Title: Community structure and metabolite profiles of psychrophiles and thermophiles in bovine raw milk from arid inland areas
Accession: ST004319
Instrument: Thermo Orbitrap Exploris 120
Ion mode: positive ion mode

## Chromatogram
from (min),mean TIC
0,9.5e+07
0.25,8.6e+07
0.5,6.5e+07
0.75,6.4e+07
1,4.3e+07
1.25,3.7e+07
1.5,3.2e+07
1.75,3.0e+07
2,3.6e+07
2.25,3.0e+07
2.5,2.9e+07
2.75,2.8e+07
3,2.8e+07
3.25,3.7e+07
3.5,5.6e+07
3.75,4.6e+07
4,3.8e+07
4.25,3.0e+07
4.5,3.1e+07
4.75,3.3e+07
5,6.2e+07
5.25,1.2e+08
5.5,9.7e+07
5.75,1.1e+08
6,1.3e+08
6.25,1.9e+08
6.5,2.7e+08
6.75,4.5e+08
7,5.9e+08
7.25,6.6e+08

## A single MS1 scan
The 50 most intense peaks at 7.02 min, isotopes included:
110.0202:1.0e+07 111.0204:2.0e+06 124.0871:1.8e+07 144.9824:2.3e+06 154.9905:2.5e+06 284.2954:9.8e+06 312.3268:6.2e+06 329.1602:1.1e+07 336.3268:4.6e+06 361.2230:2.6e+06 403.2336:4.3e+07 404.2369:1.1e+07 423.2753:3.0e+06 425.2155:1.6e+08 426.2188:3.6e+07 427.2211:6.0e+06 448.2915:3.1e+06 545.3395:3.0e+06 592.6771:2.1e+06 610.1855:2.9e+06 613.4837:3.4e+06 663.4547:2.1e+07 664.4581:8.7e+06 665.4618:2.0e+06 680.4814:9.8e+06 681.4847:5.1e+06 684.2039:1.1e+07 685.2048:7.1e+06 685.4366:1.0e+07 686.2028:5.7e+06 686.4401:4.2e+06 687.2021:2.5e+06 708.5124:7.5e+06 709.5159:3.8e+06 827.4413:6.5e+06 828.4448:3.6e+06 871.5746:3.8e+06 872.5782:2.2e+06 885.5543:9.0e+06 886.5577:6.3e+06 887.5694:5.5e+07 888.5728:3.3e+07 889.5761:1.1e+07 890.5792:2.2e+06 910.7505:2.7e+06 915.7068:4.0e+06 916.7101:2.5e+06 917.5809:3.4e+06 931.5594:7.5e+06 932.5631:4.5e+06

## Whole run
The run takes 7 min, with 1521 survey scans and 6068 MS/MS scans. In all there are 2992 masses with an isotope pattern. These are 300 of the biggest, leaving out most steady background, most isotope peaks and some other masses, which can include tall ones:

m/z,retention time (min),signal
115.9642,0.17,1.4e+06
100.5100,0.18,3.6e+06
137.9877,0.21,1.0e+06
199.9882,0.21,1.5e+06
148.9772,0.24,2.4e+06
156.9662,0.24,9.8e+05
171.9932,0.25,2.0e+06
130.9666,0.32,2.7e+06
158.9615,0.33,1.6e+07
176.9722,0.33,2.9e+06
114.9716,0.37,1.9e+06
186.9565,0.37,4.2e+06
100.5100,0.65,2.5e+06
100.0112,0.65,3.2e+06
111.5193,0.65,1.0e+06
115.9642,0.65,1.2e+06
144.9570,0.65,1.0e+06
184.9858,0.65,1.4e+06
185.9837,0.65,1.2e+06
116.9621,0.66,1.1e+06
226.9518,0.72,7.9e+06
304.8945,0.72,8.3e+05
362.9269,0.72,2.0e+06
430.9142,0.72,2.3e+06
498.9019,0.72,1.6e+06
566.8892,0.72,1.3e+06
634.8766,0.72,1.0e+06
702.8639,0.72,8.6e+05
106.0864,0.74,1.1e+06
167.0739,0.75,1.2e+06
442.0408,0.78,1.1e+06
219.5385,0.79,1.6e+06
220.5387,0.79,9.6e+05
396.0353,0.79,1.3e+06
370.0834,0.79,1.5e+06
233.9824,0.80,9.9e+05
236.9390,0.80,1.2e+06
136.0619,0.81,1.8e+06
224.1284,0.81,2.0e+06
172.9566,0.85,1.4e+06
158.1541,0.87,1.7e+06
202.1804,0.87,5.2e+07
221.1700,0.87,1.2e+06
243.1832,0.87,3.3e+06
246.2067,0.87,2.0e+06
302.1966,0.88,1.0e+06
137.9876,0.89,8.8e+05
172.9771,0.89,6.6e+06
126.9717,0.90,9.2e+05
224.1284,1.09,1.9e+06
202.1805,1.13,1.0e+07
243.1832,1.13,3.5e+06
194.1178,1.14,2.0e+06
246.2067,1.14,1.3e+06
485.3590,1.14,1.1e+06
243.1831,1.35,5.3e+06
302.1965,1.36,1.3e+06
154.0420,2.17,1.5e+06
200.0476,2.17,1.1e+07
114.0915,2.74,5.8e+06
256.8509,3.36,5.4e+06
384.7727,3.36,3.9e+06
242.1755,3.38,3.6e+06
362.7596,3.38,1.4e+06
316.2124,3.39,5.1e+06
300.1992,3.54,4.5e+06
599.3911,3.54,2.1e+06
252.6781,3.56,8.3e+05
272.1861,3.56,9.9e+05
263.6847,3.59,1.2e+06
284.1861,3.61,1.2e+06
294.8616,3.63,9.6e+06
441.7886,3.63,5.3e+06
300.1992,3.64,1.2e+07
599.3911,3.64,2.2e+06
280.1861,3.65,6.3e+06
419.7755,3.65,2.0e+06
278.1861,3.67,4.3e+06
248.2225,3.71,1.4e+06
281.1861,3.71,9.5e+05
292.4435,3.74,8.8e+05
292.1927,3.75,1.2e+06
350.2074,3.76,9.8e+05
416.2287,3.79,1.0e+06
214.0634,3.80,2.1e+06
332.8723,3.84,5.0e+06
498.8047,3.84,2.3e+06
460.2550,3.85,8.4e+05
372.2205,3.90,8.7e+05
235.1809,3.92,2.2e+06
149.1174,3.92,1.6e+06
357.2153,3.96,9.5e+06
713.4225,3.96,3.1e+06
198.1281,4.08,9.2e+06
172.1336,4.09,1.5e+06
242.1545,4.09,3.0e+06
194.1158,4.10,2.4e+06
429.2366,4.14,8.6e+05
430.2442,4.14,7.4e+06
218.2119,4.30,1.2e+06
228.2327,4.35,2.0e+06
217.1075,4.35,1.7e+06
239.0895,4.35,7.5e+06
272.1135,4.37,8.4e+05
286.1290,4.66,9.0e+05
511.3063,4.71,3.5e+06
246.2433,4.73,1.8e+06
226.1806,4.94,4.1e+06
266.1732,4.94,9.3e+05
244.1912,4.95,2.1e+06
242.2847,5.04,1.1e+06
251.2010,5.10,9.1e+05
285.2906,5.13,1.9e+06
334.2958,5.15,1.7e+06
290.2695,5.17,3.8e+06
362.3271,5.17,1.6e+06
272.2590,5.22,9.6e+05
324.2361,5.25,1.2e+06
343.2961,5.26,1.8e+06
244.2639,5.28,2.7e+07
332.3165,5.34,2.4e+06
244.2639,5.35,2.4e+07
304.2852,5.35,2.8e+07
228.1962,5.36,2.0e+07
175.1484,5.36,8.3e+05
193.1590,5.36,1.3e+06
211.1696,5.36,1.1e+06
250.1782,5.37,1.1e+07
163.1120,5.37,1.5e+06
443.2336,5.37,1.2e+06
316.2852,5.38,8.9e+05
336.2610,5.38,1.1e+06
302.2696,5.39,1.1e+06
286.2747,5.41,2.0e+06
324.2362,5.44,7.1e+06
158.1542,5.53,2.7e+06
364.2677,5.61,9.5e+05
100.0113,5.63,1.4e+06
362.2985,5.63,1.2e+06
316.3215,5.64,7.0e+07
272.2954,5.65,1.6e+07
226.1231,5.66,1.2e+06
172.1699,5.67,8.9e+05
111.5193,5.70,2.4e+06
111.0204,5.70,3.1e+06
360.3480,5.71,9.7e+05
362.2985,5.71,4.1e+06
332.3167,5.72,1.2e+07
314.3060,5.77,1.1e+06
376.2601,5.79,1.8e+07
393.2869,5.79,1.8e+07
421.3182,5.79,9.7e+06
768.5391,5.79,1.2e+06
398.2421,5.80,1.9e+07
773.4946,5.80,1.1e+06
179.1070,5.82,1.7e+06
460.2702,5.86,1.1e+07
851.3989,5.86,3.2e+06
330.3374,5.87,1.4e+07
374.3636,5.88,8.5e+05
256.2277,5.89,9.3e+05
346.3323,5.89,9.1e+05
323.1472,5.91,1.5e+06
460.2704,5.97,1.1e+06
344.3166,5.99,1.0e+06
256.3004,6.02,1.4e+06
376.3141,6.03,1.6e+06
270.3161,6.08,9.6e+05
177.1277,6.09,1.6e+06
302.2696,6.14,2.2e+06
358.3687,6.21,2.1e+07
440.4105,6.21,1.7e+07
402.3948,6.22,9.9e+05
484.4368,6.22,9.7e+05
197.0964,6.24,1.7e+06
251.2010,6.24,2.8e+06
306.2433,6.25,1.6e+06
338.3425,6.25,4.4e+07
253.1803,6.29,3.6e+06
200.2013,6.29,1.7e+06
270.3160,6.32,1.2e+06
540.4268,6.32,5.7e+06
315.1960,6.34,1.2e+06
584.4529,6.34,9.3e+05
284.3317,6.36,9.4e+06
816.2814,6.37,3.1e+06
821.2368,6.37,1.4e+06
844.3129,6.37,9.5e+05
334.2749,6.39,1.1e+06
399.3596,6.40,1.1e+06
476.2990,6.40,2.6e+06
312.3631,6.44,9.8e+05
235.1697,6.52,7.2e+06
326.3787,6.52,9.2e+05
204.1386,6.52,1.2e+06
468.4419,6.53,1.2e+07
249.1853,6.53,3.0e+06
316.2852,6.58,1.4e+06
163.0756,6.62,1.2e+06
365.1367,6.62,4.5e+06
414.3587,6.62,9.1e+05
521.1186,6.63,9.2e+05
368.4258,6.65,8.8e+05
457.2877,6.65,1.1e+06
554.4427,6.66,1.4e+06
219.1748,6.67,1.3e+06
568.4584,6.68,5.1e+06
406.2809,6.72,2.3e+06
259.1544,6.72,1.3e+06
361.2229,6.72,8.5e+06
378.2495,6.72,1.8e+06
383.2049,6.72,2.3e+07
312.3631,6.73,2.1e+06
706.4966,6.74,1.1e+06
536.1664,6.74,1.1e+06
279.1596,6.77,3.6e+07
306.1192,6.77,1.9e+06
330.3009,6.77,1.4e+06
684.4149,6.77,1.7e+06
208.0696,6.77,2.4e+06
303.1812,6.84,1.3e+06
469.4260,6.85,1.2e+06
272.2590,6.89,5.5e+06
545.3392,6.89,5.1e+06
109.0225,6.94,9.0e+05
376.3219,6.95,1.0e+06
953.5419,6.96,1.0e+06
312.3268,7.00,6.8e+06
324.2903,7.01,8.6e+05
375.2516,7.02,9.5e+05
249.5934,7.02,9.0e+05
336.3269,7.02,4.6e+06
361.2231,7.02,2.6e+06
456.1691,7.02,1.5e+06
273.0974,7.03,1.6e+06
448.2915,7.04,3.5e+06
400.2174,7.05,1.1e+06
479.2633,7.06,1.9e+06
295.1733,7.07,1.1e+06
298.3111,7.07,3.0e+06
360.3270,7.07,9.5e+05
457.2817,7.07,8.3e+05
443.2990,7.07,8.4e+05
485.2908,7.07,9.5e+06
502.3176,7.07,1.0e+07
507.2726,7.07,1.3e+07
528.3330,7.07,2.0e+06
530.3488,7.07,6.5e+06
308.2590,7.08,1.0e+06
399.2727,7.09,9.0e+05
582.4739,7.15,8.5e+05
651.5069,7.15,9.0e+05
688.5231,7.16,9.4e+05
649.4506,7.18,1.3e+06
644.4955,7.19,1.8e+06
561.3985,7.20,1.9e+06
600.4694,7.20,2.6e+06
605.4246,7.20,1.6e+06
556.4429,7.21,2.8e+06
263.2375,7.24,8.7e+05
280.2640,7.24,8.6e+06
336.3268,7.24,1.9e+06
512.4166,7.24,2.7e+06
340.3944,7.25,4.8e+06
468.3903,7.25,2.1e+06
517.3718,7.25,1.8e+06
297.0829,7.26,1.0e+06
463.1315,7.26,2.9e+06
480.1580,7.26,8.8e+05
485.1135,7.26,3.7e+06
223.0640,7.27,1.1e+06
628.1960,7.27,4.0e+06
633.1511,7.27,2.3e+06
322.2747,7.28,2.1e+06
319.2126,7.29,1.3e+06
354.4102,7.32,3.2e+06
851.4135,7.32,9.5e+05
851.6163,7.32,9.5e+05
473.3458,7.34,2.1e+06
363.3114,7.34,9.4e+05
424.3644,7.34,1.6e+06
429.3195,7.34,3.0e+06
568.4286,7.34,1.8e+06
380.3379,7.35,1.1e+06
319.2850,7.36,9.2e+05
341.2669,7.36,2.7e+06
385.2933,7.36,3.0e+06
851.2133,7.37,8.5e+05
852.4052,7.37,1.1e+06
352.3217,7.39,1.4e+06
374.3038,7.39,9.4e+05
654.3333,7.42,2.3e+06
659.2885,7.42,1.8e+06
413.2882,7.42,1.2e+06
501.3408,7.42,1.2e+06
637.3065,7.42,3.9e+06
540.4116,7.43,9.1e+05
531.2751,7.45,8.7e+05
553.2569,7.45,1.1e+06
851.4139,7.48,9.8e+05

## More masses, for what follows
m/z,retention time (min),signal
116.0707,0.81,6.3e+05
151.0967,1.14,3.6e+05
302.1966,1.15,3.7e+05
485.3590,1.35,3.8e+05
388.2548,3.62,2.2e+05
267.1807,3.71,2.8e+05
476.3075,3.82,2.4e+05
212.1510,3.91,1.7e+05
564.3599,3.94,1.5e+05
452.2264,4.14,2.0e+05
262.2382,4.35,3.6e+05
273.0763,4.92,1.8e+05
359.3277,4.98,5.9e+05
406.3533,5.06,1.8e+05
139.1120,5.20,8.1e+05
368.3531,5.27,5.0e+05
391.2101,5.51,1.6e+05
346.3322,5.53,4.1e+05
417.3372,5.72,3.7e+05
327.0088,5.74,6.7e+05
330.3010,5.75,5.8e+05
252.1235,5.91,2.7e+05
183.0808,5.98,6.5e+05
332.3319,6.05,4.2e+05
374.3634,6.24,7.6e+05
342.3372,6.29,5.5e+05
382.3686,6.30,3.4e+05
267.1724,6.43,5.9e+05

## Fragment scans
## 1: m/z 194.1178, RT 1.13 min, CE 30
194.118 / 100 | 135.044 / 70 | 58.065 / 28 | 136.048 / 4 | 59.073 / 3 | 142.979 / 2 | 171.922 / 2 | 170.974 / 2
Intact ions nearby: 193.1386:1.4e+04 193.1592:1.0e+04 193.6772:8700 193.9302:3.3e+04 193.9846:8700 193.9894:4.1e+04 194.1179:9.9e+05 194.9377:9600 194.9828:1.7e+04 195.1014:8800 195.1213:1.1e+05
Tentatively (4-carboxyphenyl)methyl-trimethylazanium, C[N+](C)(C)Cc1ccc(C(=O)O)cc1 (C11H16NO2, [M]+). Estimated probability 0.57.
Chance of each structure for C11H16NO2 [M]+: 57% (4-carboxyphenyl)methyl-trimethylazanium, C[N+](C)(C)Cc1ccc(C(=O)O)cc1 | 6% (3-carboxyphenyl)methyl-trimethylazanium, C[N+](C)(C)Cc1cccc(C(=O)O)c1 | 37% none of these
Fragment ions: 194.118 precursor | 135.044 C8H7O2+ (loss of C3H9N) | 58.065 C3H8N+ (loss of C8H8O2)

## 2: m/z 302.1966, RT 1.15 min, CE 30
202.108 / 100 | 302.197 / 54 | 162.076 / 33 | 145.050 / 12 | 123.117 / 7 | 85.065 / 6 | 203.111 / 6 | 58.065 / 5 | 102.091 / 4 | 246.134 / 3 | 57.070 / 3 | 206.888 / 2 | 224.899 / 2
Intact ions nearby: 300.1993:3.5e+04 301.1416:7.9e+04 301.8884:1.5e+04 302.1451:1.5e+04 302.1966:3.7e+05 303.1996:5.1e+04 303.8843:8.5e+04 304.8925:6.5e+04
Likely CC1(C)CC(O)CC(C)(C)N1CCOC(=O)CCC(=O)O (C15H27NO5, [M+H]+). Estimated probability 0.73.
Chance of each structure for C15H27NO5 [M+H]+: 73% CC1(C)CC(O)CC(C)(C)N1CCOC(=O)CCC(=O)O | 27% none of these
Fragment ions: 302.197 precursor | 202.108 C9H16NO4+ (loss of C6H12O) | 162.076 C6H12NO4+ (loss of C9H16O) | 145.050 C6H9O4+ (loss of C9H19NO) | 123.117 C9H15+ (loss of C6H13NO5) | 85.065 C5H9O+ | 58.065 C3H8N+

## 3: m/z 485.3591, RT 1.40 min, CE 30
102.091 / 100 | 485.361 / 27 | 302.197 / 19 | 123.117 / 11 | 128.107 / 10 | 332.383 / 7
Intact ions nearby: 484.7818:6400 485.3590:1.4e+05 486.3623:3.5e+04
Likely CC1(C)CC(OC(=O)CCC(=O)OC2CC(C)(C)N(CCO)C(C)(C)C2)CC(C)(C)N1CCO (C26H48N2O6, [M+H]+). Estimated probability 0.71. Class: Piperidines.
Chance of each structure for C26H48N2O6 [M+H]+: 71% CC1(C)CC(OC(=O)CCC(=O)OC2CC(C)(C)N(CCO)C(C)(C)C2)CC(C)(C)N1CCO | 4% CCON1C(C)(C)CC(OC(=O)CCC(=O)OC2CC(C)(C)N(OCC)C(C)(C)C2)CC1(C)C | 25% none of these
Fragment ions: 485.361 precursor | 302.197 C15H28NO5+ (loss of C11H21NO) | 128.107 C7H14NO+ | 123.117 C9H15+ | 102.091 C5H12NO+

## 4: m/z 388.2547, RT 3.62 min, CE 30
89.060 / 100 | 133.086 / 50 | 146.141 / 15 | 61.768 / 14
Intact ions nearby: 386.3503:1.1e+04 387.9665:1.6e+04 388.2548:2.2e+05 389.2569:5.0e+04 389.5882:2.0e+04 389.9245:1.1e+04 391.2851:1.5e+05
Likely Octaethylene glycol, OCCOCCOCCOCCOCCOCCOCCOCCO (C16H34O9, [M+NH4]+). Estimated probability 0.83.
Chance of each structure for C16H34O9 [M+NH4]+: 83% Octaethylene glycol, OCCOCCOCCOCCOCCOCCOCCOCCO | 17% none of these
Fragment ions: 133.086 C6H13O3+ | 89.060 C4H9O2+

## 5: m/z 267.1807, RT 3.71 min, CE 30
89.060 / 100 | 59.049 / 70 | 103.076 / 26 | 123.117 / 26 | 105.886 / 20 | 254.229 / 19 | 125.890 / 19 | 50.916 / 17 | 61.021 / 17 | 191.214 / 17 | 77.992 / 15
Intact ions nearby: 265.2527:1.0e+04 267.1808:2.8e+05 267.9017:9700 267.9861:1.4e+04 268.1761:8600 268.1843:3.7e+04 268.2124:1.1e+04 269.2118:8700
Tentatively 2,5,8,11,14,17-Hexaoxaoctadecane, COCCOCCOCCOCCOCCOC (C12H26O6, [M+H]+). Estimated probability 0.57. Class: Organooxygen compounds.
Chance of each structure for C12H26O6 [M+H]+: 57% 2,5,8,11,14,17-Hexaoxaoctadecane, COCCOCCOCCOCCOCCOC | 43% none of these
Fragment ions: 123.117 C9H15+ | 103.076 C5H11O2+ (loss of C7H16O4) | 89.060 C4H9O2+ (loss of C8H18O4) | 59.049 C3H7O+

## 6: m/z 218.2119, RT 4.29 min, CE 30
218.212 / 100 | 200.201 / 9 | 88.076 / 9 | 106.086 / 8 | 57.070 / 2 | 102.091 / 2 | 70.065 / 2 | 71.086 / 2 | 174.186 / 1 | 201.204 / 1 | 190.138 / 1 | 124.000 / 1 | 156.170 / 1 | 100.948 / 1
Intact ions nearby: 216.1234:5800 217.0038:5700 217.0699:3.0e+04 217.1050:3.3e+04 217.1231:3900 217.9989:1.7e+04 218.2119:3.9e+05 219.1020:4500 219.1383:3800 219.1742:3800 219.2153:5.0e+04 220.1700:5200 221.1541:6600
Tentatively 2-[2-hydroxyethyl(octyl)amino]ethanol, CCCCCCCCN(CCO)CCO (C12H27NO2, [M+H]+). Estimated probability 0.58.
Chance of each structure: 58% 2-[2-hydroxyethyl(octyl)amino]ethanol, CCCCCCCCN(CCO)CCO as [M+H]+ | 7% Dodecanoic acid, CCCCCCCCCCCC(=O)O as [M+NH4]+ | 35% none of these
Fragment ions: 218.212 precursor | 200.201 C12H26NO+ (loss of H2O) | 174.186 C10H24NO+ (loss of C2H4O) | 106.086 C4H12NO2+ (loss of C8H16) | 102.091 C5H12NO+ (loss of C7H16O) | 88.076 C4H10NO+ (loss of C8H18O) | 71.086 C5H11+ (loss of C7H17NO2) | 70.065 C4H8N+ | 57.070 C4H9+ (loss of C8H19NO2)

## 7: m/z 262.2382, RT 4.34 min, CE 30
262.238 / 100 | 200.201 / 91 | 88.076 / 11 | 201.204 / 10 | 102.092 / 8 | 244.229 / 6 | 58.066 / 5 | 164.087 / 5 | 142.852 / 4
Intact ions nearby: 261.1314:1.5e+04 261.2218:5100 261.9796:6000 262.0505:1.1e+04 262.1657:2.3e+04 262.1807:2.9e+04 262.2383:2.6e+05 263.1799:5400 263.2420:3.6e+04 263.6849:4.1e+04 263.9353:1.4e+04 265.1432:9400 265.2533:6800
Tentatively 2-[2-(2-hydroxyethoxy)ethyl-octylamino]ethanol, CCCCCCCCN(CCO)CCOCCO (C14H31NO3, [M+H]+). Estimated probability 0.69.
Chance of each structure for C14H31NO3 [M+H]+: 69% 2-[2-(2-hydroxyethoxy)ethyl-octylamino]ethanol, CCCCCCCCN(CCO)CCOCCO | 31% none of these
Fragment ions: 262.238 precursor | 200.201 C12H26NO+ (loss of C2H6O2) | 102.092 C5H12NO+ (loss of C9H20O2) | 88.076 C4H10NO+ (loss of C10H22O2) | 58.066 C3H8N+

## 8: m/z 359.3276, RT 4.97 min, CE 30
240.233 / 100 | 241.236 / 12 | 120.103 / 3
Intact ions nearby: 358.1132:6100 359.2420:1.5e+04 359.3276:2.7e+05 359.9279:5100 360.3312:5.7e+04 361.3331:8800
Likely CCCCCCCCCCCC(=O)NCCC[N+](C)(C)CC(O)CO or a close isomer (C20H43N2O3, [M]+). Estimated probability 0.74.
Fragment ions: 240.233 C15H30NO+ (loss of C5H13NO2)

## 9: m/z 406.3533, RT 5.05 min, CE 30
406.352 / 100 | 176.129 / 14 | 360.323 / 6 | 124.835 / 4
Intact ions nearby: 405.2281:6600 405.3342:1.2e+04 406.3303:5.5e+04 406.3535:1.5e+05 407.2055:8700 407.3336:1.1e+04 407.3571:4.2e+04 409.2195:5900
[M+H]+ of C22H47NO5; a weak lead is CCCCCCCCCCCCN(CCOCCO)CCOCCOCCO or something close to it. This scan alone may not settle the call. Estimated probability 0.61.
Fragment ions: 406.352 precursor | 176.129 C8H18NO3+

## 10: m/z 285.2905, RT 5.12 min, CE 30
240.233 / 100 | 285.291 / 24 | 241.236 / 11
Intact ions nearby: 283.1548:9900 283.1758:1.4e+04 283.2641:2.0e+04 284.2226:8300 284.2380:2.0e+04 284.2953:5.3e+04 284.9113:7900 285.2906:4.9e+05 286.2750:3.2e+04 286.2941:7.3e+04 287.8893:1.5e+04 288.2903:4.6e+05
[M+H]+ of C17H36N2O; a weak lead is N-[3-(Dimethylamino)propyl]dodecanamide, CCCCCCCCCCCC(=O)NCCCN(C)C or something close to it. Estimated probability 0.60.
Chance of each structure for C17H36N2O [M+H]+: 44% N-[3-(Dimethylamino)propyl]dodecanamide, CCCCCCCCCCCC(=O)NCCCN(C)C | 8% N-[3-(ethylamino)propyl]dodecanamide, CCCCCCCCCCCC(=O)NCCCNCC | 6% N-[2-(dimethylamino)ethyl]tridecanamide, CCCCCCCCCCCCC(=O)NCCN(C)C | 42% none of these
Fragment ions: 285.291 precursor | 240.233 C15H30NO+ (loss of C2H7N)

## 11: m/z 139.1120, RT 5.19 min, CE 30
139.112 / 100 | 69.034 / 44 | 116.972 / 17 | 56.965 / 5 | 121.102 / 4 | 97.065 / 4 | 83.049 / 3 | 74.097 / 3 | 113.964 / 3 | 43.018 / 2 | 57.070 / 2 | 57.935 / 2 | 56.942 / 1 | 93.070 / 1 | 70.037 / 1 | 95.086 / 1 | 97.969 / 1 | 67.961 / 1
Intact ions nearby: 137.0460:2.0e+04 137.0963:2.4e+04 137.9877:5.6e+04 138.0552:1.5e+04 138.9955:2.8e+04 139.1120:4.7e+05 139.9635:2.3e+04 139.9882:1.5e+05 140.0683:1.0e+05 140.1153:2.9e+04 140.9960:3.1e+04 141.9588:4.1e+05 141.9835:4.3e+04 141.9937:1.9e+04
Likely Isophorone, CC1=CC(=O)CC(C)(C)C1 (C9H14O, [M+H]+). Estimated probability 0.72. Class: Organooxygen compounds.
Chance of each structure for C9H14O [M+H]+: 72% Isophorone, CC1=CC(=O)CC(C)(C)C1 | 6% 3,4,5-trimethylcyclohex-2-en-1-one, CC1=CC(=O)CC(C)C1C | 6% 4-ethyl-3,4-dimethylcyclopent-2-en-1-one, CCC1(C)CC(=O)C=C1C | 4% 3,6-dimethylcyclohept-2-en-1-one, CC1=CC(=O)CC(C)CC1 | 12% none of these
Fragment ions: 139.112 precursor | 121.102 C9H13+ (loss of H2O) | 97.065 C6H9O+ (loss of C3H6) | 83.049 C5H7O+ (loss of C4H8) | 69.034 C4H5O+ (loss of C5H10) | 57.070 C4H9+ (loss of C5H6O) | 43.018 C2H3O+ (loss of C7H12)

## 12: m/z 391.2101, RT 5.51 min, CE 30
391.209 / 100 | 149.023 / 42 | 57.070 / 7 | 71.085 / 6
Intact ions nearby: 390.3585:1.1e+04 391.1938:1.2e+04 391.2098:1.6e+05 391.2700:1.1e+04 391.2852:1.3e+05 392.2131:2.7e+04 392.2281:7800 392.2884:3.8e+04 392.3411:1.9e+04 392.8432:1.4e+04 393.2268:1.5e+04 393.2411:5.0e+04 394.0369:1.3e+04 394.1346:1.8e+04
Tentatively Rhomotoxin, CC1(O)CC23CC(O)C4(O)C(C5OC5C4(C)C)C(C)(O)C2CCC1C3O (C20H32O6, [M+Na]+). This scan alone may not settle the call. Estimated probability 0.53.
Chance of each structure for C20H32O6 [M+Na]+: 53% Rhomotoxin, CC1(O)CC23CC(O)C4(O)C(C5OC5C4(C)C)C(C)(O)C2CCC1C3O | 47% none of these
Fragment ions: 391.209 precursor | 149.023 C8H5O3+ | 71.085 C5H11+ | 57.070 C4H9+

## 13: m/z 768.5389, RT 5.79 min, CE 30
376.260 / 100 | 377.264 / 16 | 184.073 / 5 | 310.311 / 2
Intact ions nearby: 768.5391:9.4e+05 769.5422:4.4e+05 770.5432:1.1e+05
Likely CC(C)(C)C(=O)Nc1cc(NC(=O)C(C)(C)C)cc(NC(=O)C(C)(C)C)c1 (C21H33N3O3, [2M+NH4]+). This ion alone may not settle the call. Estimated probability 0.72.
Fragment ions: 376.260 C21H34N3O3+

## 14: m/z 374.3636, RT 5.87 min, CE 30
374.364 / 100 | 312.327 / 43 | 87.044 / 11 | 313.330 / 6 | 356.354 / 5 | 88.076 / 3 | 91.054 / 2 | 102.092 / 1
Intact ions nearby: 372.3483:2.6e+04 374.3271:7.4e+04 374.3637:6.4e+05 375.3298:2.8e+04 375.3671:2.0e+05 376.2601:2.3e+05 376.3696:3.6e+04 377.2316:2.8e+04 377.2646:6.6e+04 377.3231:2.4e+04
[M+H]+ of C22H47NO3; a weak lead is 2-[hexadecyl-[2-(2-hydroxyethoxy)ethyl]amino]ethanol, CCCCCCCCCCCCCCCCN(CCO)CCOCCO or something close to it. Estimated probability 0.68.
Fragment ions: 374.364 precursor | 356.354 C22H46NO2+ (loss of H2O) | 312.327 C20H42NO+ (loss of C2H6O2) | 91.054 C7H7+ | 88.076 C4H10NO+ | 87.044 C4H7O2+

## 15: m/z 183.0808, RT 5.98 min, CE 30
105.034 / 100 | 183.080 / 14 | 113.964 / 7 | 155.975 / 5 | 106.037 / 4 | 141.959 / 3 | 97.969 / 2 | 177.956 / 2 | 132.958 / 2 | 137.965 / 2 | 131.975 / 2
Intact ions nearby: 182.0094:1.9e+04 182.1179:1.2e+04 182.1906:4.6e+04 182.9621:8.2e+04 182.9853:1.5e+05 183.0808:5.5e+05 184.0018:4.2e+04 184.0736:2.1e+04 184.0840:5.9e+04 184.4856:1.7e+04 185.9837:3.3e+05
Benzophenone, O=C(c1ccccc1)c1ccccc1; C13H10O, [M+H]+. No standard was run. Estimated probability 0.93.
Chance of each structure for C13H10O [M+H]+: 93% Benzophenone, O=C(c1ccccc1)c1ccccc1 | 7% none of these
Fragment ions: 183.080 precursor | 105.034 C7H5O+ benzoyl

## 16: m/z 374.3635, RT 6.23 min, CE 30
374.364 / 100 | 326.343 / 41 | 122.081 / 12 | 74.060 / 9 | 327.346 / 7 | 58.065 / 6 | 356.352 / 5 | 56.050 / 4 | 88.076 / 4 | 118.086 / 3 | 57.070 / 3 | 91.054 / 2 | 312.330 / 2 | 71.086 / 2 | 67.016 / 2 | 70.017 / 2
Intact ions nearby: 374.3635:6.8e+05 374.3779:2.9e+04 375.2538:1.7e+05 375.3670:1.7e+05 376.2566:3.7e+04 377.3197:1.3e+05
[M+H]+ of C22H47NO3; a weak lead is N,N-bis(2-hydroxyethyl)octadecan-1-amine oxide, CCCCCCCCCCCCCCCCCC[N+]([O-])(CCO)CCO or something close to it. Estimated probability 0.59. Class: Organonitrogen compounds.
Fragment ions: 374.364 precursor | 356.352 C22H46NO2+ (loss of H2O) | 326.343 C21H44NO+ (loss of CH4O2) | 122.081 C4H12NO3+ | 118.086 C5H12NO2+ | 91.054 C7H7+ | 88.076 C4H10NO+ | 74.060 C3H8NO+ | 71.086 C5H11+ | 58.065 C3H8N+ | 57.070 C4H9+ | 56.050 C3H6N+

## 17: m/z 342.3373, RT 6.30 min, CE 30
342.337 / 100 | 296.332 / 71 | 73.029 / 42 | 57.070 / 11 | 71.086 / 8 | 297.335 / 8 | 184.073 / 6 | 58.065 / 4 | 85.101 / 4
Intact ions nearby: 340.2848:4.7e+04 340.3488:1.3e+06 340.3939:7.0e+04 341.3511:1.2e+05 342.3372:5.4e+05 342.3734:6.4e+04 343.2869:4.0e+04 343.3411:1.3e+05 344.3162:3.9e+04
[M+H]+ of C21H43NO2; a weak lead is 2-(octadecylamino)propanoic acid, CCCCCCCCCCCCCCCCCCNC(C)C(=O)O or something close to it. Estimated probability 0.66.
Fragment ions: 342.337 precursor | 296.332 C20H42N+ (loss of CH2O2) | 85.101 C6H13+ | 73.029 C3H5O2+ | 71.086 C5H11+ | 58.065 C3H8N+ | 57.070 C4H9+

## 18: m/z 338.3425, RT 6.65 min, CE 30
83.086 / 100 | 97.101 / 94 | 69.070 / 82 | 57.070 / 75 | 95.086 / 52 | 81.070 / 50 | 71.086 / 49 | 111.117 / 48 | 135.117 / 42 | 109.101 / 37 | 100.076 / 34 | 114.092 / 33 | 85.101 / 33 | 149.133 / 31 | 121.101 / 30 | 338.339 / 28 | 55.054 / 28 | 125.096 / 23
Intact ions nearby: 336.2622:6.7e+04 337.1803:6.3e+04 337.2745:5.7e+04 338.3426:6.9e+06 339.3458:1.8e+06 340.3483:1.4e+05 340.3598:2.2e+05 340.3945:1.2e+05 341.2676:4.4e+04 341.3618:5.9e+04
C22H43NO, seen as [M+H]+: FA 22:1 amide.
Fragment ions: 338.339 precursor | 149.133 C11H17+ | 135.117 C10H15+ | 125.096 C8H13O+ | 121.101 C9H13+ | 114.092 C6H12NO+ | 111.117 C8H15+ | 109.101 C8H13+ | 100.076 C5H10NO+ | 97.101 C7H13+ | 95.086 C7H11+ | 85.101 C6H13+ | 83.086 C6H11+ | 81.070 C6H9+ | 71.086 C5H11+ | 69.070 C5H9+ | 57.070 C4H9+ | 55.054 C4H7+

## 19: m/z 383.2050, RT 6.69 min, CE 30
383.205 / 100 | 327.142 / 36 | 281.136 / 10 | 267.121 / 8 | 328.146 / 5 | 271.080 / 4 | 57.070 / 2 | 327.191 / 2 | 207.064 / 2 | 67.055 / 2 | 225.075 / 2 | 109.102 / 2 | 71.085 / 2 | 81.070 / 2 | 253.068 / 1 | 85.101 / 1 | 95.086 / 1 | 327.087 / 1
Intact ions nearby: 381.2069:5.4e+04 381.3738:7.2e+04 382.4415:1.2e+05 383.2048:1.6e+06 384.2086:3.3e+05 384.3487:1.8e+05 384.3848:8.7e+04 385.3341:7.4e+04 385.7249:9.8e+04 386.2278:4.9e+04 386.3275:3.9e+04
Likely Tributyl citrate, CCCCOC(=O)CC(O)(CC(=O)OCCCC)C(=O)OCCCC (C18H32O7, [M+Na]+). Estimated probability 0.87. Class: Carboxylic acids and derivatives.
Chance of each structure for C18H32O7 [M+Na]+: 87% Tributyl citrate, CCCCOC(=O)CC(O)(CC(=O)OCCCC)C(=O)OCCCC | 6% tris(2-methylpropyl) 2-hydroxypropane-1,2,3-tricarboxylate, CC(C)COC(=O)CC(O)(CC(=O)OCC(C)C)C(=O)OCC(C)C | 7% none of these
Fragment ions: 383.205 precursor | 327.142 C14H24NaO7+ (loss of C4H8) | 281.136 C13H22NaO5+ (loss of C5H10O2) | 271.080 C10H16NaO7+ (loss of C8H16) | 267.121 C12H20NaO5+ (loss of C6H12O2) | 253.068 C10H14NaO6+ (loss of C8H18O) | 207.064 C9H12NaO4+ (loss of C9H20O3) | 109.102 C8H13+ | 85.101 C6H13+ | 81.070 C6H9+ | 71.085 C5H11+ | 67.055 C5H7+ | 57.070 C4H9+

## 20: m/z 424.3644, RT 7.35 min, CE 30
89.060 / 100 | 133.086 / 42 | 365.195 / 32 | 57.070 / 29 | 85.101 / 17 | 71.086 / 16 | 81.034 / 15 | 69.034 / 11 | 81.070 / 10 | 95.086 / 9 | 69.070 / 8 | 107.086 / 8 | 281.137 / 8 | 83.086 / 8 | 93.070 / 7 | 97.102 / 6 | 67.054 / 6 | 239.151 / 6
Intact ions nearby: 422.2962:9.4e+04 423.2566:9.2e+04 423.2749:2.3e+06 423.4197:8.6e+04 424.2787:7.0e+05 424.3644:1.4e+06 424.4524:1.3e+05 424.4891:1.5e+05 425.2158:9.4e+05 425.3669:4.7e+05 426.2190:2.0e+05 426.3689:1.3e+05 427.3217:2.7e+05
[M+NH4]+ of C22H46O6; a weak lead is Laureth-5, CCCCCCCCCCCCOCCOCCOCCOCCOCCO or something close to it. Estimated probability 0.63. Class: Organooxygen compounds.
Fragment ions: 107.086 C8H11+ | 97.102 C7H13+ | 95.086 C7H11+ | 93.070 C7H9+ | 85.101 C6H13+ | 83.086 C6H11+ | 81.070 C6H9+ | 81.034 C5H5O+ | 71.086 C5H11+ | 69.070 C5H9+ | 69.034 C4H5O+ | 67.054 C5H7+ | 57.070 C4H9+

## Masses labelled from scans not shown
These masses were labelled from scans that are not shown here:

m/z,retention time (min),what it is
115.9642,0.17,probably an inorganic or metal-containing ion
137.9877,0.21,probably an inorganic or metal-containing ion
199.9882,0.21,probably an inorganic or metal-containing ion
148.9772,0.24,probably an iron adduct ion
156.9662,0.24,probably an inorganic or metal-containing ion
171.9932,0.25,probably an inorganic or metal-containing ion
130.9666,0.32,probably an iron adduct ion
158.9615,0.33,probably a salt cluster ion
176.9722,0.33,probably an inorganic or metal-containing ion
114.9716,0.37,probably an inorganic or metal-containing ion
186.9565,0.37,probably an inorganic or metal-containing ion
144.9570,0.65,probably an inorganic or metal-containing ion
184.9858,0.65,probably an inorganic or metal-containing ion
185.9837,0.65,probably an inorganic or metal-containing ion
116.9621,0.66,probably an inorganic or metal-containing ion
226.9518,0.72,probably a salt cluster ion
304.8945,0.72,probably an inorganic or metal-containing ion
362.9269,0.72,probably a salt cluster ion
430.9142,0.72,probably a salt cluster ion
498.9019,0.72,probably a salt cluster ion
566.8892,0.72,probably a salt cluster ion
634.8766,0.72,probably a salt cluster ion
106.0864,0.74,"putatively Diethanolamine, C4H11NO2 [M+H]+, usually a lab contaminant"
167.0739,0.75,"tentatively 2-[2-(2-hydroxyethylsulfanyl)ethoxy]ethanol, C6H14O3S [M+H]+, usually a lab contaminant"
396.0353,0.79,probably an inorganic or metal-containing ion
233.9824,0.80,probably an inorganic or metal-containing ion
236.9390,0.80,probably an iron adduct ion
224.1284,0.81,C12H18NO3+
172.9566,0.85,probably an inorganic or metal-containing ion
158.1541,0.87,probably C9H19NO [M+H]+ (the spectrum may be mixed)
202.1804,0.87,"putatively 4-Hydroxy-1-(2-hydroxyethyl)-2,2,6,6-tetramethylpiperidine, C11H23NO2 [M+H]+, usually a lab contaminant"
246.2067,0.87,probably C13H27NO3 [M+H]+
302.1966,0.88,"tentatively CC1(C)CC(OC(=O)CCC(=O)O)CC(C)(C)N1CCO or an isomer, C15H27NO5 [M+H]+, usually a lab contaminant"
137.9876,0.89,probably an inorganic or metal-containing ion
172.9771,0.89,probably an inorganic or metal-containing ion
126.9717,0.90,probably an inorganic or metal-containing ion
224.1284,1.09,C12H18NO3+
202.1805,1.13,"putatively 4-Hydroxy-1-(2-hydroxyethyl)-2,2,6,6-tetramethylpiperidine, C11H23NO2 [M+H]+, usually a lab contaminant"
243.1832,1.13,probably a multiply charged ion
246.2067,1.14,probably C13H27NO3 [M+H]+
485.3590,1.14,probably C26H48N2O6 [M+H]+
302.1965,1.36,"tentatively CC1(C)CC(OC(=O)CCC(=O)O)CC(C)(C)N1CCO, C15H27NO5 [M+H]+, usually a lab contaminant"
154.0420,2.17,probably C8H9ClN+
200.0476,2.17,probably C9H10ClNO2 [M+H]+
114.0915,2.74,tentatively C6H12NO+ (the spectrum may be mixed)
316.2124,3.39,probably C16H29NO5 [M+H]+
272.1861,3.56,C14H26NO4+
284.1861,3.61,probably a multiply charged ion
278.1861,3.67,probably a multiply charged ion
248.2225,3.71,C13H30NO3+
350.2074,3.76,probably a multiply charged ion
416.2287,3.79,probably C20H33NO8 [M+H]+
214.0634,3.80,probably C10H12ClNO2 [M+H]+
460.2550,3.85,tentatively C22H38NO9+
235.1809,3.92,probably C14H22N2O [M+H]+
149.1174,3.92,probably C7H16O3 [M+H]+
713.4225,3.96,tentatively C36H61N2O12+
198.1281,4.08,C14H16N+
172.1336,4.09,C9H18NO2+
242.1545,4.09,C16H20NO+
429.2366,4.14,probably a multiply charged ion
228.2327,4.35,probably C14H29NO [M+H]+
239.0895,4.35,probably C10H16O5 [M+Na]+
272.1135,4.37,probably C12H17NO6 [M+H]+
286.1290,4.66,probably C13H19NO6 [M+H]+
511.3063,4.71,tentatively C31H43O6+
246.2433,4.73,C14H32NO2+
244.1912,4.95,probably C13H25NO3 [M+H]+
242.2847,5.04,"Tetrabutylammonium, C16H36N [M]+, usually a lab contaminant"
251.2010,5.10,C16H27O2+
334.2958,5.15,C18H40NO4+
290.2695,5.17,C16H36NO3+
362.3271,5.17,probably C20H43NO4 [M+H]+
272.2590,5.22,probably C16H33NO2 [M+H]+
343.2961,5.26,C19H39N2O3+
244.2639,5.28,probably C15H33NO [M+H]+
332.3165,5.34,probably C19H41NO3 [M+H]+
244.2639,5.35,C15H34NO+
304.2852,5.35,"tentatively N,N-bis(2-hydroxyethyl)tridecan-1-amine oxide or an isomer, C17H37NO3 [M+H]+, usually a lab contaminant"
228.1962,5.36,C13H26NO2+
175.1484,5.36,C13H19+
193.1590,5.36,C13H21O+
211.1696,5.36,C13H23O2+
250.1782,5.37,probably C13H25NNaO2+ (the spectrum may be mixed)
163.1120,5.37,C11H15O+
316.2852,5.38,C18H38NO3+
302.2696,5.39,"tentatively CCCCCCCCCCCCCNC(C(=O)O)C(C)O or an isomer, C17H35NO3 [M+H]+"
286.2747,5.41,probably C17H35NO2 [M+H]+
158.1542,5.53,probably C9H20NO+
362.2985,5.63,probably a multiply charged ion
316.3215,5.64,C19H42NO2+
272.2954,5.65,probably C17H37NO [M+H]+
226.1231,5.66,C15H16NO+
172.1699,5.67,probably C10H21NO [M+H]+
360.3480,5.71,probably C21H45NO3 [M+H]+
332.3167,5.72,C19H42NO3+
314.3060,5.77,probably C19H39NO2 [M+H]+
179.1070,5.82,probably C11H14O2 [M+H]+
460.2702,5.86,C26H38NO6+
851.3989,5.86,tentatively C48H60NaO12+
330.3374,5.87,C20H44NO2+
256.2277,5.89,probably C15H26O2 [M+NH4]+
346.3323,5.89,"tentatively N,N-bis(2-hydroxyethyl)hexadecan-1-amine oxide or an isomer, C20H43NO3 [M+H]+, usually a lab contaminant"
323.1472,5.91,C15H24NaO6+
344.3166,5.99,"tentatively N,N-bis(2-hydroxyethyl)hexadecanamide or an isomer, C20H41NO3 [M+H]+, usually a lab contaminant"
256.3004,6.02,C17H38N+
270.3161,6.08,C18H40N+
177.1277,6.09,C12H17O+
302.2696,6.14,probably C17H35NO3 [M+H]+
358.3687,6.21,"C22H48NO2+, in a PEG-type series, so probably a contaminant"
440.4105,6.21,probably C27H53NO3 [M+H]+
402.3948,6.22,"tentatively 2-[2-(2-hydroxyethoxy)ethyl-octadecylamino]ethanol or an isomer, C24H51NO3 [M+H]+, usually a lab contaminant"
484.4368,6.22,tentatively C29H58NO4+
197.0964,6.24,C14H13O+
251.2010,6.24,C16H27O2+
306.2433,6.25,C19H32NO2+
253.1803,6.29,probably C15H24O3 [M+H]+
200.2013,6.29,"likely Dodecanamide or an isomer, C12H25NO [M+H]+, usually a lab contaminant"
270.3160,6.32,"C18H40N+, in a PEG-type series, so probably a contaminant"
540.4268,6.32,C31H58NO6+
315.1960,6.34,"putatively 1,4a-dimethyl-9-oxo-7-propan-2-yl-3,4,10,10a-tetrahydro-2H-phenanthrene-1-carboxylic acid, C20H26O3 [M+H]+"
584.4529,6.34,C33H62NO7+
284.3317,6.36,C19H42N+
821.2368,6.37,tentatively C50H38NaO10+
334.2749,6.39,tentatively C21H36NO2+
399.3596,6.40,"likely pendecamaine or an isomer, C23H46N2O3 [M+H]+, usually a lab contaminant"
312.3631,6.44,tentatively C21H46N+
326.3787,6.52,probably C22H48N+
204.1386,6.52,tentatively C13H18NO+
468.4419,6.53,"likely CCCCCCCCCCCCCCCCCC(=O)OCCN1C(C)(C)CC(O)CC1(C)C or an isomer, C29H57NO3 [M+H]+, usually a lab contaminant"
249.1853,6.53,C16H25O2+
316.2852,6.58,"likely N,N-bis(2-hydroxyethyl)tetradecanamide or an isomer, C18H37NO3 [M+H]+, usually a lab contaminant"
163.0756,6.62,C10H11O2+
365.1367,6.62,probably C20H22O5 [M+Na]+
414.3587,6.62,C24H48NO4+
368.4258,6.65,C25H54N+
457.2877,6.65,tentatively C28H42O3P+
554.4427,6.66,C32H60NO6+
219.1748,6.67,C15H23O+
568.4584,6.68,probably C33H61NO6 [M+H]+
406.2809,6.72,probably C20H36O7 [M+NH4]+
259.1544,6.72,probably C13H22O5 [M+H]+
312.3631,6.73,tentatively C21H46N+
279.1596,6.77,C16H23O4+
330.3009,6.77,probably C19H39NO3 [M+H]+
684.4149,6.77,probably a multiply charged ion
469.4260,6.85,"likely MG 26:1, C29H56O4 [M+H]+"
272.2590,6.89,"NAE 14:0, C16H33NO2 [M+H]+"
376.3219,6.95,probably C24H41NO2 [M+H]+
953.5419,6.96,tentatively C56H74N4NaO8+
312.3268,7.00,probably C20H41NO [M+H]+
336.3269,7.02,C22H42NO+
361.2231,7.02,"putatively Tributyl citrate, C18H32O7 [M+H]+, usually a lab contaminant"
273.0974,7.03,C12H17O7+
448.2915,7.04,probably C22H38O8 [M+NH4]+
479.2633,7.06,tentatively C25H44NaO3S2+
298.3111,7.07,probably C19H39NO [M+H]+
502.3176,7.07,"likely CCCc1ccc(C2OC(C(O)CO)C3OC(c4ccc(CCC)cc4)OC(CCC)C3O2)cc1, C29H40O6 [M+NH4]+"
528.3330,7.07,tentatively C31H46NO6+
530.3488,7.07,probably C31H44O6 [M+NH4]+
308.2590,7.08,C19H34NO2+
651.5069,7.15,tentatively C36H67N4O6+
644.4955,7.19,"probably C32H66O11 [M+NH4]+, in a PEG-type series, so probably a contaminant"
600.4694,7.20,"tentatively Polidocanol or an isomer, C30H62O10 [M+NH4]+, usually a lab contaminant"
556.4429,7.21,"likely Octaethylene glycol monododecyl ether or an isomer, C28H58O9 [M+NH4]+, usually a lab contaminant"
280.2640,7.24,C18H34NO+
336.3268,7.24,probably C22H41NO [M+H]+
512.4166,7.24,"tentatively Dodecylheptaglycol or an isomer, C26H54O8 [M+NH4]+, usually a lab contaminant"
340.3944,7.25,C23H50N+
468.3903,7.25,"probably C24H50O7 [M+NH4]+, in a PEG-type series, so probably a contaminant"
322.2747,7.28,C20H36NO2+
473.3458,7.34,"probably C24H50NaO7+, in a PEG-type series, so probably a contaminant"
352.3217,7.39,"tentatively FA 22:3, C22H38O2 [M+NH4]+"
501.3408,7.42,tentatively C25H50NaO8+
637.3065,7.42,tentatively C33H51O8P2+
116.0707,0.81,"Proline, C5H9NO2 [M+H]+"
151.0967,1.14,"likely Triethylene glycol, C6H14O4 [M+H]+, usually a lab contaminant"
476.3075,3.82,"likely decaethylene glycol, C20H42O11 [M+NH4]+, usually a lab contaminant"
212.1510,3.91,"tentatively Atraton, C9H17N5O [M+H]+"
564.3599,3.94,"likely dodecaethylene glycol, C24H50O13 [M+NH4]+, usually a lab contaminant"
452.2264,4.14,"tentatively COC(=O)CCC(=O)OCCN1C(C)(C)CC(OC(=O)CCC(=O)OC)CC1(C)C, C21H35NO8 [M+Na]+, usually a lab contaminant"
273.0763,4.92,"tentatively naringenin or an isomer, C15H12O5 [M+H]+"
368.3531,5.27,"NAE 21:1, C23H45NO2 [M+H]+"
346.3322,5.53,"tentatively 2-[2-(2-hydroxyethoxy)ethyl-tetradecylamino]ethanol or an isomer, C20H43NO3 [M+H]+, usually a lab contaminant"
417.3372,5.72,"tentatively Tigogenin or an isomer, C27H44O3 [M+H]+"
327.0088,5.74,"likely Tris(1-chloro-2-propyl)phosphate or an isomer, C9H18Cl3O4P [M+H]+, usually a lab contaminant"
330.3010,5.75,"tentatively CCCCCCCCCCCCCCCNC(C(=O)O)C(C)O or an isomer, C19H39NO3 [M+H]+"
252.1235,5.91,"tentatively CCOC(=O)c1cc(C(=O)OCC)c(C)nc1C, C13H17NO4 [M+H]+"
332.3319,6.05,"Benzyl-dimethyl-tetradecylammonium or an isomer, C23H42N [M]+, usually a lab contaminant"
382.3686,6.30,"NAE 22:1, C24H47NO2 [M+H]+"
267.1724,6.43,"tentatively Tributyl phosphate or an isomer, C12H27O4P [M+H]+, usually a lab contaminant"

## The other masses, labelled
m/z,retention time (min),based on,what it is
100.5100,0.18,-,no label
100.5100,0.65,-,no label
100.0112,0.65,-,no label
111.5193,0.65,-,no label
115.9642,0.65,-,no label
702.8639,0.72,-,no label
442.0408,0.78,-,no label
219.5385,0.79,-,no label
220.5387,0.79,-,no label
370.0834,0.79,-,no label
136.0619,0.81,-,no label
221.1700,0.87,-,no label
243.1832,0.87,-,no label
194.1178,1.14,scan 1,"tentatively (4-carboxyphenyl)methyl-trimethylazanium, C11H16NO2 [M]+, usually a lab contaminant"
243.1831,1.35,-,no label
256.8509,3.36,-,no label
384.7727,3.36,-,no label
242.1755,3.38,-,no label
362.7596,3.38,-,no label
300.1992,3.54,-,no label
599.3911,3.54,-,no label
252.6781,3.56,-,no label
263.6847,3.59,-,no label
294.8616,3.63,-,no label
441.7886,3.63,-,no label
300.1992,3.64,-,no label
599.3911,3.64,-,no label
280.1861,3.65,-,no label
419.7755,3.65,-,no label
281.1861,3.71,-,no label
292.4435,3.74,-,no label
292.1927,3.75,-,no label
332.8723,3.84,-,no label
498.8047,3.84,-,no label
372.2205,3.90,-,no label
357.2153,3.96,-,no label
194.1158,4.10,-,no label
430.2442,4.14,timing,"probably [M+H]+ of the molecule that gives 452.2264 (C21H35NO8), usually a lab contaminant"
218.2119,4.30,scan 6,"tentatively 2-[2-hydroxyethyl(octyl)amino]ethanol, C12H27NO2 [M+H]+, usually a lab contaminant"
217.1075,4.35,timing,probably [M+H]+ of the molecule that gives 239.0895 (C10H16O5)
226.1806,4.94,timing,probably [M+H-H2O]+ of the molecule that gives 244.1912 (C13H25NO3)
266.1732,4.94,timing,probably [M+Na]+ of the molecule that gives 244.1912 (C13H25NO3)
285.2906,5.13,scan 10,"tentatively N-[3-(Dimethylamino)propyl]dodecanamide or an isomer, C17H36N2O [M+H]+, usually a lab contaminant"
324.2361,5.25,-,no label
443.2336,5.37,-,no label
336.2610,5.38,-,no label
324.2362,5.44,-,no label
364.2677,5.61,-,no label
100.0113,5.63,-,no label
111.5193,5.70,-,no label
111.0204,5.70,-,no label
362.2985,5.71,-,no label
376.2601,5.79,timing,"probably [M+H]+ of the molecule that gives 768.5391 (C21H33N3O3), usually a lab contaminant"
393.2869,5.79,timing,"probably [M+NH4]+ of the molecule that gives 768.5391 (C21H33N3O3), usually a lab contaminant"
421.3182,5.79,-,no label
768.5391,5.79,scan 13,"likely CC(C)(C)C(=O)Nc1cc(NC(=O)C(C)(C)C)cc(NC(=O)C(C)(C)C)c1, C21H33N3O3 [2M+NH4]+, usually a lab contaminant"
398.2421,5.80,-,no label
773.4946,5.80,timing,"probably [2M+Na]+ of the molecule that gives 768.5391 (C21H33N3O3), usually a lab contaminant"
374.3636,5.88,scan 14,"tentatively 2-[hexadecyl-[2-(2-hydroxyethoxy)ethyl]amino]ethanol or an isomer, C22H47NO3 [M+H]+, usually a lab contaminant"
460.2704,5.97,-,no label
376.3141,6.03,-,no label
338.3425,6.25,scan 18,"putatively FA 22:1 amide, C22H43NO [M+H]+, usually a lab contaminant"
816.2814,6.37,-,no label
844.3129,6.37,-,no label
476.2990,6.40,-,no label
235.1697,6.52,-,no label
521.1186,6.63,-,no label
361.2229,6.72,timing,"probably [M+H]+ of the molecule that gives 383.2049 (likely Tributyl citrate), usually a lab contaminant"
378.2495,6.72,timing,"probably [M+NH4]+ of the molecule that gives 383.2049 (likely Tributyl citrate), usually a lab contaminant"
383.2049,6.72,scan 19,"likely Tributyl citrate, C18H32O7 [M+Na]+, usually a lab contaminant"
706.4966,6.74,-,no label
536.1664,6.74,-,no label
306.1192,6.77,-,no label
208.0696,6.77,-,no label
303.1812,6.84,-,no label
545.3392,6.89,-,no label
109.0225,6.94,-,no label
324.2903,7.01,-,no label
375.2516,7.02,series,"likely a PEG-type polymer or detergent, in a series with steps of C2H4O"
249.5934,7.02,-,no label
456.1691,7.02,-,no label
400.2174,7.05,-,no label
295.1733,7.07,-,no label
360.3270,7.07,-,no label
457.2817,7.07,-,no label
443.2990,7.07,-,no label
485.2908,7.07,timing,probably [M+H]+ of the molecule that gives 502.3176 (C29H40O6)
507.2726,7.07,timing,probably [M+Na]+ of the molecule that gives 502.3176 (C29H40O6)
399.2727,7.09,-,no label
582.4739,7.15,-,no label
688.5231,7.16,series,"likely a PEG-type polymer or detergent, in a series with steps of C2H4O"
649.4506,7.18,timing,"probably [M+Na]+ of the molecule that gives 644.4955 (C32H66O11), in a PEG-type series, so probably a contaminant"
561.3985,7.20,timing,"probably [M+Na]+ of the molecule that gives 556.4429 (likely Octaethylene glycol monododecyl ether or an isomer), usually a lab contaminant"
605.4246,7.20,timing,"probably [M+Na]+ of the molecule that gives 600.4694 (tentatively Polidocanol or an isomer), usually a lab contaminant"
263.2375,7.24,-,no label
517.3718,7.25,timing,"probably [M+Na]+ of the molecule that gives 512.4166 (tentatively Dodecylheptaglycol or an isomer), usually a lab contaminant"
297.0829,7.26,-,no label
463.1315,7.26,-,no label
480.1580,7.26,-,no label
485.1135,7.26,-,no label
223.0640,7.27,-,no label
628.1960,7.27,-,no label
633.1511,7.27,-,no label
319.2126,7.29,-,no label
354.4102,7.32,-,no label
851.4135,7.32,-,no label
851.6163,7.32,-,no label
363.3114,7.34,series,"likely a PEG-type polymer or detergent, in a series with steps of C2H4O"
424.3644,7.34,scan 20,"tentatively Laureth-5 or an isomer, C22H46O6 [M+NH4]+, usually a lab contaminant"
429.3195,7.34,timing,"probably [M+Na]+ of the molecule that gives 424.3644 (tentatively Laureth-5 or an isomer), usually a lab contaminant"
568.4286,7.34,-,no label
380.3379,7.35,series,"likely a PEG-type polymer or detergent, in a series with steps of C2H4O"
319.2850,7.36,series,"likely a PEG-type polymer or detergent, in a series with steps of C2H4O"
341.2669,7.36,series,"likely a PEG-type polymer or detergent, in a series with steps of C2H4O"
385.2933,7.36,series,"likely a PEG-type polymer or detergent, in a series with steps of C2H4O"
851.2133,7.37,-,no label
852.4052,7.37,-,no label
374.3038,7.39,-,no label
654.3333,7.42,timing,probably [M+NH4]+ of the molecule that gives 637.3065 (tentatively C33H50O8P2)
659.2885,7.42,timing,probably [M+Na]+ of the molecule that gives 637.3065 (tentatively C33H50O8P2)
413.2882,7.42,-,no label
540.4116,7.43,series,"likely a PEG-type polymer or detergent, in a series with steps of C2H4O"
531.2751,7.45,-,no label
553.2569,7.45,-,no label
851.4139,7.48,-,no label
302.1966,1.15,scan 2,"likely CC1(C)CC(O)CC(C)(C)N1CCOC(=O)CCC(=O)O, C15H27NO5 [M+H]+, usually a lab contaminant"
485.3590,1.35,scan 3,"likely CC1(C)CC(OC(=O)CCC(=O)OC2CC(C)(C)N(CCO)C(C)(C)C2)CC(C)(C)N1CCO, C26H48N2O6 [M+H]+, usually a lab contaminant"
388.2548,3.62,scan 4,"likely Octaethylene glycol, C16H34O9 [M+NH4]+, usually a lab contaminant"
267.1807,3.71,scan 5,"tentatively 2,5,8,11,14,17-Hexaoxaoctadecane, C12H26O6 [M+H]+, usually a lab contaminant"
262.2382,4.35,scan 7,"tentatively 2-[2-(2-hydroxyethoxy)ethyl-octylamino]ethanol, C14H31NO3 [M+H]+, usually a lab contaminant"
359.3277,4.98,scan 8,"likely CCCCCCCCCCCC(=O)NCCC[N+](C)(C)CC(O)CO or an isomer, C20H43N2O3 [M]+, usually a lab contaminant"
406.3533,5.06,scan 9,"tentatively CCCCCCCCCCCCN(CCOCCO)CCOCCOCCO or an isomer, C22H47NO5 [M+H]+, usually a lab contaminant"
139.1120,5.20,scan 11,"likely Isophorone, C9H14O [M+H]+"
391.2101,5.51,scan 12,"tentatively Rhomotoxin, C20H32O6 [M+Na]+"
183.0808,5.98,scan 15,"Benzophenone, C13H10O [M+H]+, usually a lab contaminant"
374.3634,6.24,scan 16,"tentatively N,N-bis(2-hydroxyethyl)octadecan-1-amine oxide or an isomer, C22H47NO3 [M+H]+, usually a lab contaminant"
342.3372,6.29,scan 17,"tentatively 2-(octadecylamino)propanoic acid or an isomer, C21H43NO2 [M+H]+"

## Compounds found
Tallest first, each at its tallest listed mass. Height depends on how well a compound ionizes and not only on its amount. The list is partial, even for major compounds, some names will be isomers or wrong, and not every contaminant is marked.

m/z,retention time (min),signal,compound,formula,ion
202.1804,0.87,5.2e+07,"putatively 4-Hydroxy-1-(2-hydroxyethyl)-2,2,6,6-tetramethylpiperidine, usually a lab contaminant",C11H23NO2,[M+H]+
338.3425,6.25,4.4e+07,"putatively FA 22:1 amide, usually a lab contaminant",C22H43NO,[M+H]+
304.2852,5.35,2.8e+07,"tentatively N,N-bis(2-hydroxyethyl)tridecan-1-amine oxide or an isomer, usually a lab contaminant",C17H37NO3,[M+H]+
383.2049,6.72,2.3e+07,"likely Tributyl citrate, usually a lab contaminant",C18H32O7,[M+Na]+
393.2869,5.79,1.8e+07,"likely CC(C)(C)C(=O)Nc1cc(NC(=O)C(C)(C)C)cc(NC(=O)C(C)(C)C)c1, usually a lab contaminant",C21H33N3O3,probably [M+NH4]+
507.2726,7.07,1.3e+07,likely CCCc1ccc(C2OC(C(O)CO)C3OC(c4ccc(CCC)cc4)OC(CCC)C3O2)cc1,C29H40O6,probably [M+Na]+
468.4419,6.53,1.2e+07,"likely CCCCCCCCCCCCCCCCCC(=O)OCCN1C(C)(C)CC(O)CC1(C)C or an isomer, usually a lab contaminant",C29H57NO3,[M+H]+
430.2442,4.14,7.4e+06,"tentatively COC(=O)CCC(=O)OCCN1C(C)(C)CC(OC(=O)CCC(=O)OC)CC1(C)C, usually a lab contaminant",C21H35NO8,probably [M+H]+
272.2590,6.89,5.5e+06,NAE 14:0,C16H33NO2,[M+H]+
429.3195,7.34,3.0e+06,"tentatively Laureth-5 or an isomer, usually a lab contaminant",C22H46O6,probably [M+Na]+
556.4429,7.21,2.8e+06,"likely Octaethylene glycol monododecyl ether or an isomer, usually a lab contaminant",C28H58O9,[M+NH4]+
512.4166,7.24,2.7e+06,"tentatively Dodecylheptaglycol or an isomer, usually a lab contaminant",C26H54O8,[M+NH4]+
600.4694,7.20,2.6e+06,"tentatively Polidocanol or an isomer, usually a lab contaminant",C30H62O10,[M+NH4]+
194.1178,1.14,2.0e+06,"tentatively (4-carboxyphenyl)methyl-trimethylazanium, usually a lab contaminant",C11H16NO2,[M]+
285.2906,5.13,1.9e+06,"tentatively N-[3-(Dimethylamino)propyl]dodecanamide or an isomer, usually a lab contaminant",C17H36N2O,[M+H]+
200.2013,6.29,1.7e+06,"likely Dodecanamide or an isomer, usually a lab contaminant",C12H25NO,[M+H]+
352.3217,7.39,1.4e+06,tentatively FA 22:3,C22H38O2,[M+NH4]+
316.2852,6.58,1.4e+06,"likely N,N-bis(2-hydroxyethyl)tetradecanamide or an isomer, usually a lab contaminant",C18H37NO3,[M+H]+
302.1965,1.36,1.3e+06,"tentatively CC1(C)CC(OC(=O)CCC(=O)O)CC(C)(C)N1CCO, usually a lab contaminant",C15H27NO5,[M+H]+
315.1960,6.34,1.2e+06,"putatively 1,4a-dimethyl-9-oxo-7-propan-2-yl-3,4,10,10a-tetrahydro-2H-phenanthrene-1-carboxylic acid",C20H26O3,[M+H]+
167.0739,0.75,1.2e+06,"tentatively 2-[2-(2-hydroxyethylsulfanyl)ethoxy]ethanol, usually a lab contaminant",C6H14O3S,[M+H]+
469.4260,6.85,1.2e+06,likely MG 26:1,C29H56O4,[M+H]+
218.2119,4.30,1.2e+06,"tentatively 2-[2-hydroxyethyl(octyl)amino]ethanol, usually a lab contaminant",C12H27NO2,[M+H]+
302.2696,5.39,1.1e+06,tentatively CCCCCCCCCCCCCNC(C(=O)O)C(C)O or an isomer,C17H35NO3,[M+H]+
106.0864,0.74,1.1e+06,"putatively Diethanolamine, usually a lab contaminant",C4H11NO2,[M+H]+
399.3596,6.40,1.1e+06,"likely pendecamaine or an isomer, usually a lab contaminant",C23H46N2O3,[M+H]+
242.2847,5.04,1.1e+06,"Tetrabutylammonium, usually a lab contaminant",C16H36N,[M]+
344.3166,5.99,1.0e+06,"tentatively N,N-bis(2-hydroxyethyl)hexadecanamide or an isomer, usually a lab contaminant",C20H41NO3,[M+H]+
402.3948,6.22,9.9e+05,"tentatively 2-[2-(2-hydroxyethoxy)ethyl-octadecylamino]ethanol or an isomer, usually a lab contaminant",C24H51NO3,[M+H]+
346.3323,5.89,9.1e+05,"tentatively N,N-bis(2-hydroxyethyl)hexadecan-1-amine oxide or an isomer, usually a lab contaminant",C20H43NO3,[M+H]+
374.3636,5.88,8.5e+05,"tentatively 2-[hexadecyl-[2-(2-hydroxyethoxy)ethyl]amino]ethanol or an isomer, usually a lab contaminant",C22H47NO3,[M+H]+
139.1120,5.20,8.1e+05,likely Isophorone,C9H14O,[M+H]+
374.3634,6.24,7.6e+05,"tentatively N,N-bis(2-hydroxyethyl)octadecan-1-amine oxide or an isomer, usually a lab contaminant",C22H47NO3,[M+H]+
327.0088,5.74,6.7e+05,"likely Tris(1-chloro-2-propyl)phosphate or an isomer, usually a lab contaminant",C9H18Cl3O4P,[M+H]+
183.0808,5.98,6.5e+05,"Benzophenone, usually a lab contaminant",C13H10O,[M+H]+
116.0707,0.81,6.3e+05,Proline,C5H9NO2,[M+H]+
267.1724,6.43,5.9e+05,"tentatively Tributyl phosphate or an isomer, usually a lab contaminant",C12H27O4P,[M+H]+
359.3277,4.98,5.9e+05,"likely CCCCCCCCCCCC(=O)NCCC[N+](C)(C)CC(O)CO or an isomer, usually a lab contaminant",C20H43N2O3,[M]+
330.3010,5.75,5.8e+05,tentatively CCCCCCCCCCCCCCCNC(C(=O)O)C(C)O or an isomer,C19H39NO3,[M+H]+
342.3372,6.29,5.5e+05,tentatively 2-(octadecylamino)propanoic acid or an isomer,C21H43NO2,[M+H]+
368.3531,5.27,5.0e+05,NAE 21:1,C23H45NO2,[M+H]+
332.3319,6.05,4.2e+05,"Benzyl-dimethyl-tetradecylammonium or an isomer, usually a lab contaminant",C23H42N,[M]+
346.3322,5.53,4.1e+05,"tentatively 2-[2-(2-hydroxyethoxy)ethyl-tetradecylamino]ethanol or an isomer, usually a lab contaminant",C20H43NO3,[M+H]+
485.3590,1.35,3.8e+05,"likely CC1(C)CC(OC(=O)CCC(=O)OC2CC(C)(C)N(CCO)C(C)(C)C2)CC(C)(C)N1CCO, usually a lab contaminant",C26H48N2O6,[M+H]+
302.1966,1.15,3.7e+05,"likely CC1(C)CC(O)CC(C)(C)N1CCOC(=O)CCC(=O)O, usually a lab contaminant",C15H27NO5,[M+H]+
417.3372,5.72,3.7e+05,tentatively Tigogenin or an isomer,C27H44O3,[M+H]+
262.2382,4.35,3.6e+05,"tentatively 2-[2-(2-hydroxyethoxy)ethyl-octylamino]ethanol, usually a lab contaminant",C14H31NO3,[M+H]+
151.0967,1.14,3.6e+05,"likely Triethylene glycol, usually a lab contaminant",C6H14O4,[M+H]+
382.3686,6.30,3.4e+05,NAE 22:1,C24H47NO2,[M+H]+
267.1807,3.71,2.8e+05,"tentatively 2,5,8,11,14,17-Hexaoxaoctadecane, usually a lab contaminant",C12H26O6,[M+H]+
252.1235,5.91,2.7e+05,tentatively CCOC(=O)c1cc(C(=O)OCC)c(C)nc1C,C13H17NO4,[M+H]+
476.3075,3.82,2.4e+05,"likely decaethylene glycol, usually a lab contaminant",C20H42O11,[M+NH4]+
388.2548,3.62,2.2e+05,"likely Octaethylene glycol, usually a lab contaminant",C16H34O9,[M+NH4]+
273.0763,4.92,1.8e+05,tentatively naringenin or an isomer,C15H12O5,[M+H]+
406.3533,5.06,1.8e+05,"tentatively CCCCCCCCCCCCN(CCOCCO)CCOCCOCCO or an isomer, usually a lab contaminant",C22H47NO5,[M+H]+
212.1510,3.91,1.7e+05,tentatively Atraton,C9H17N5O,[M+H]+
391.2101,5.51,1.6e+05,tentatively Rhomotoxin,C20H32O6,[M+Na]+
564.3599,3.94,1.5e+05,"likely dodecaethylene glycol, usually a lab contaminant",C24H50O13,[M+NH4]+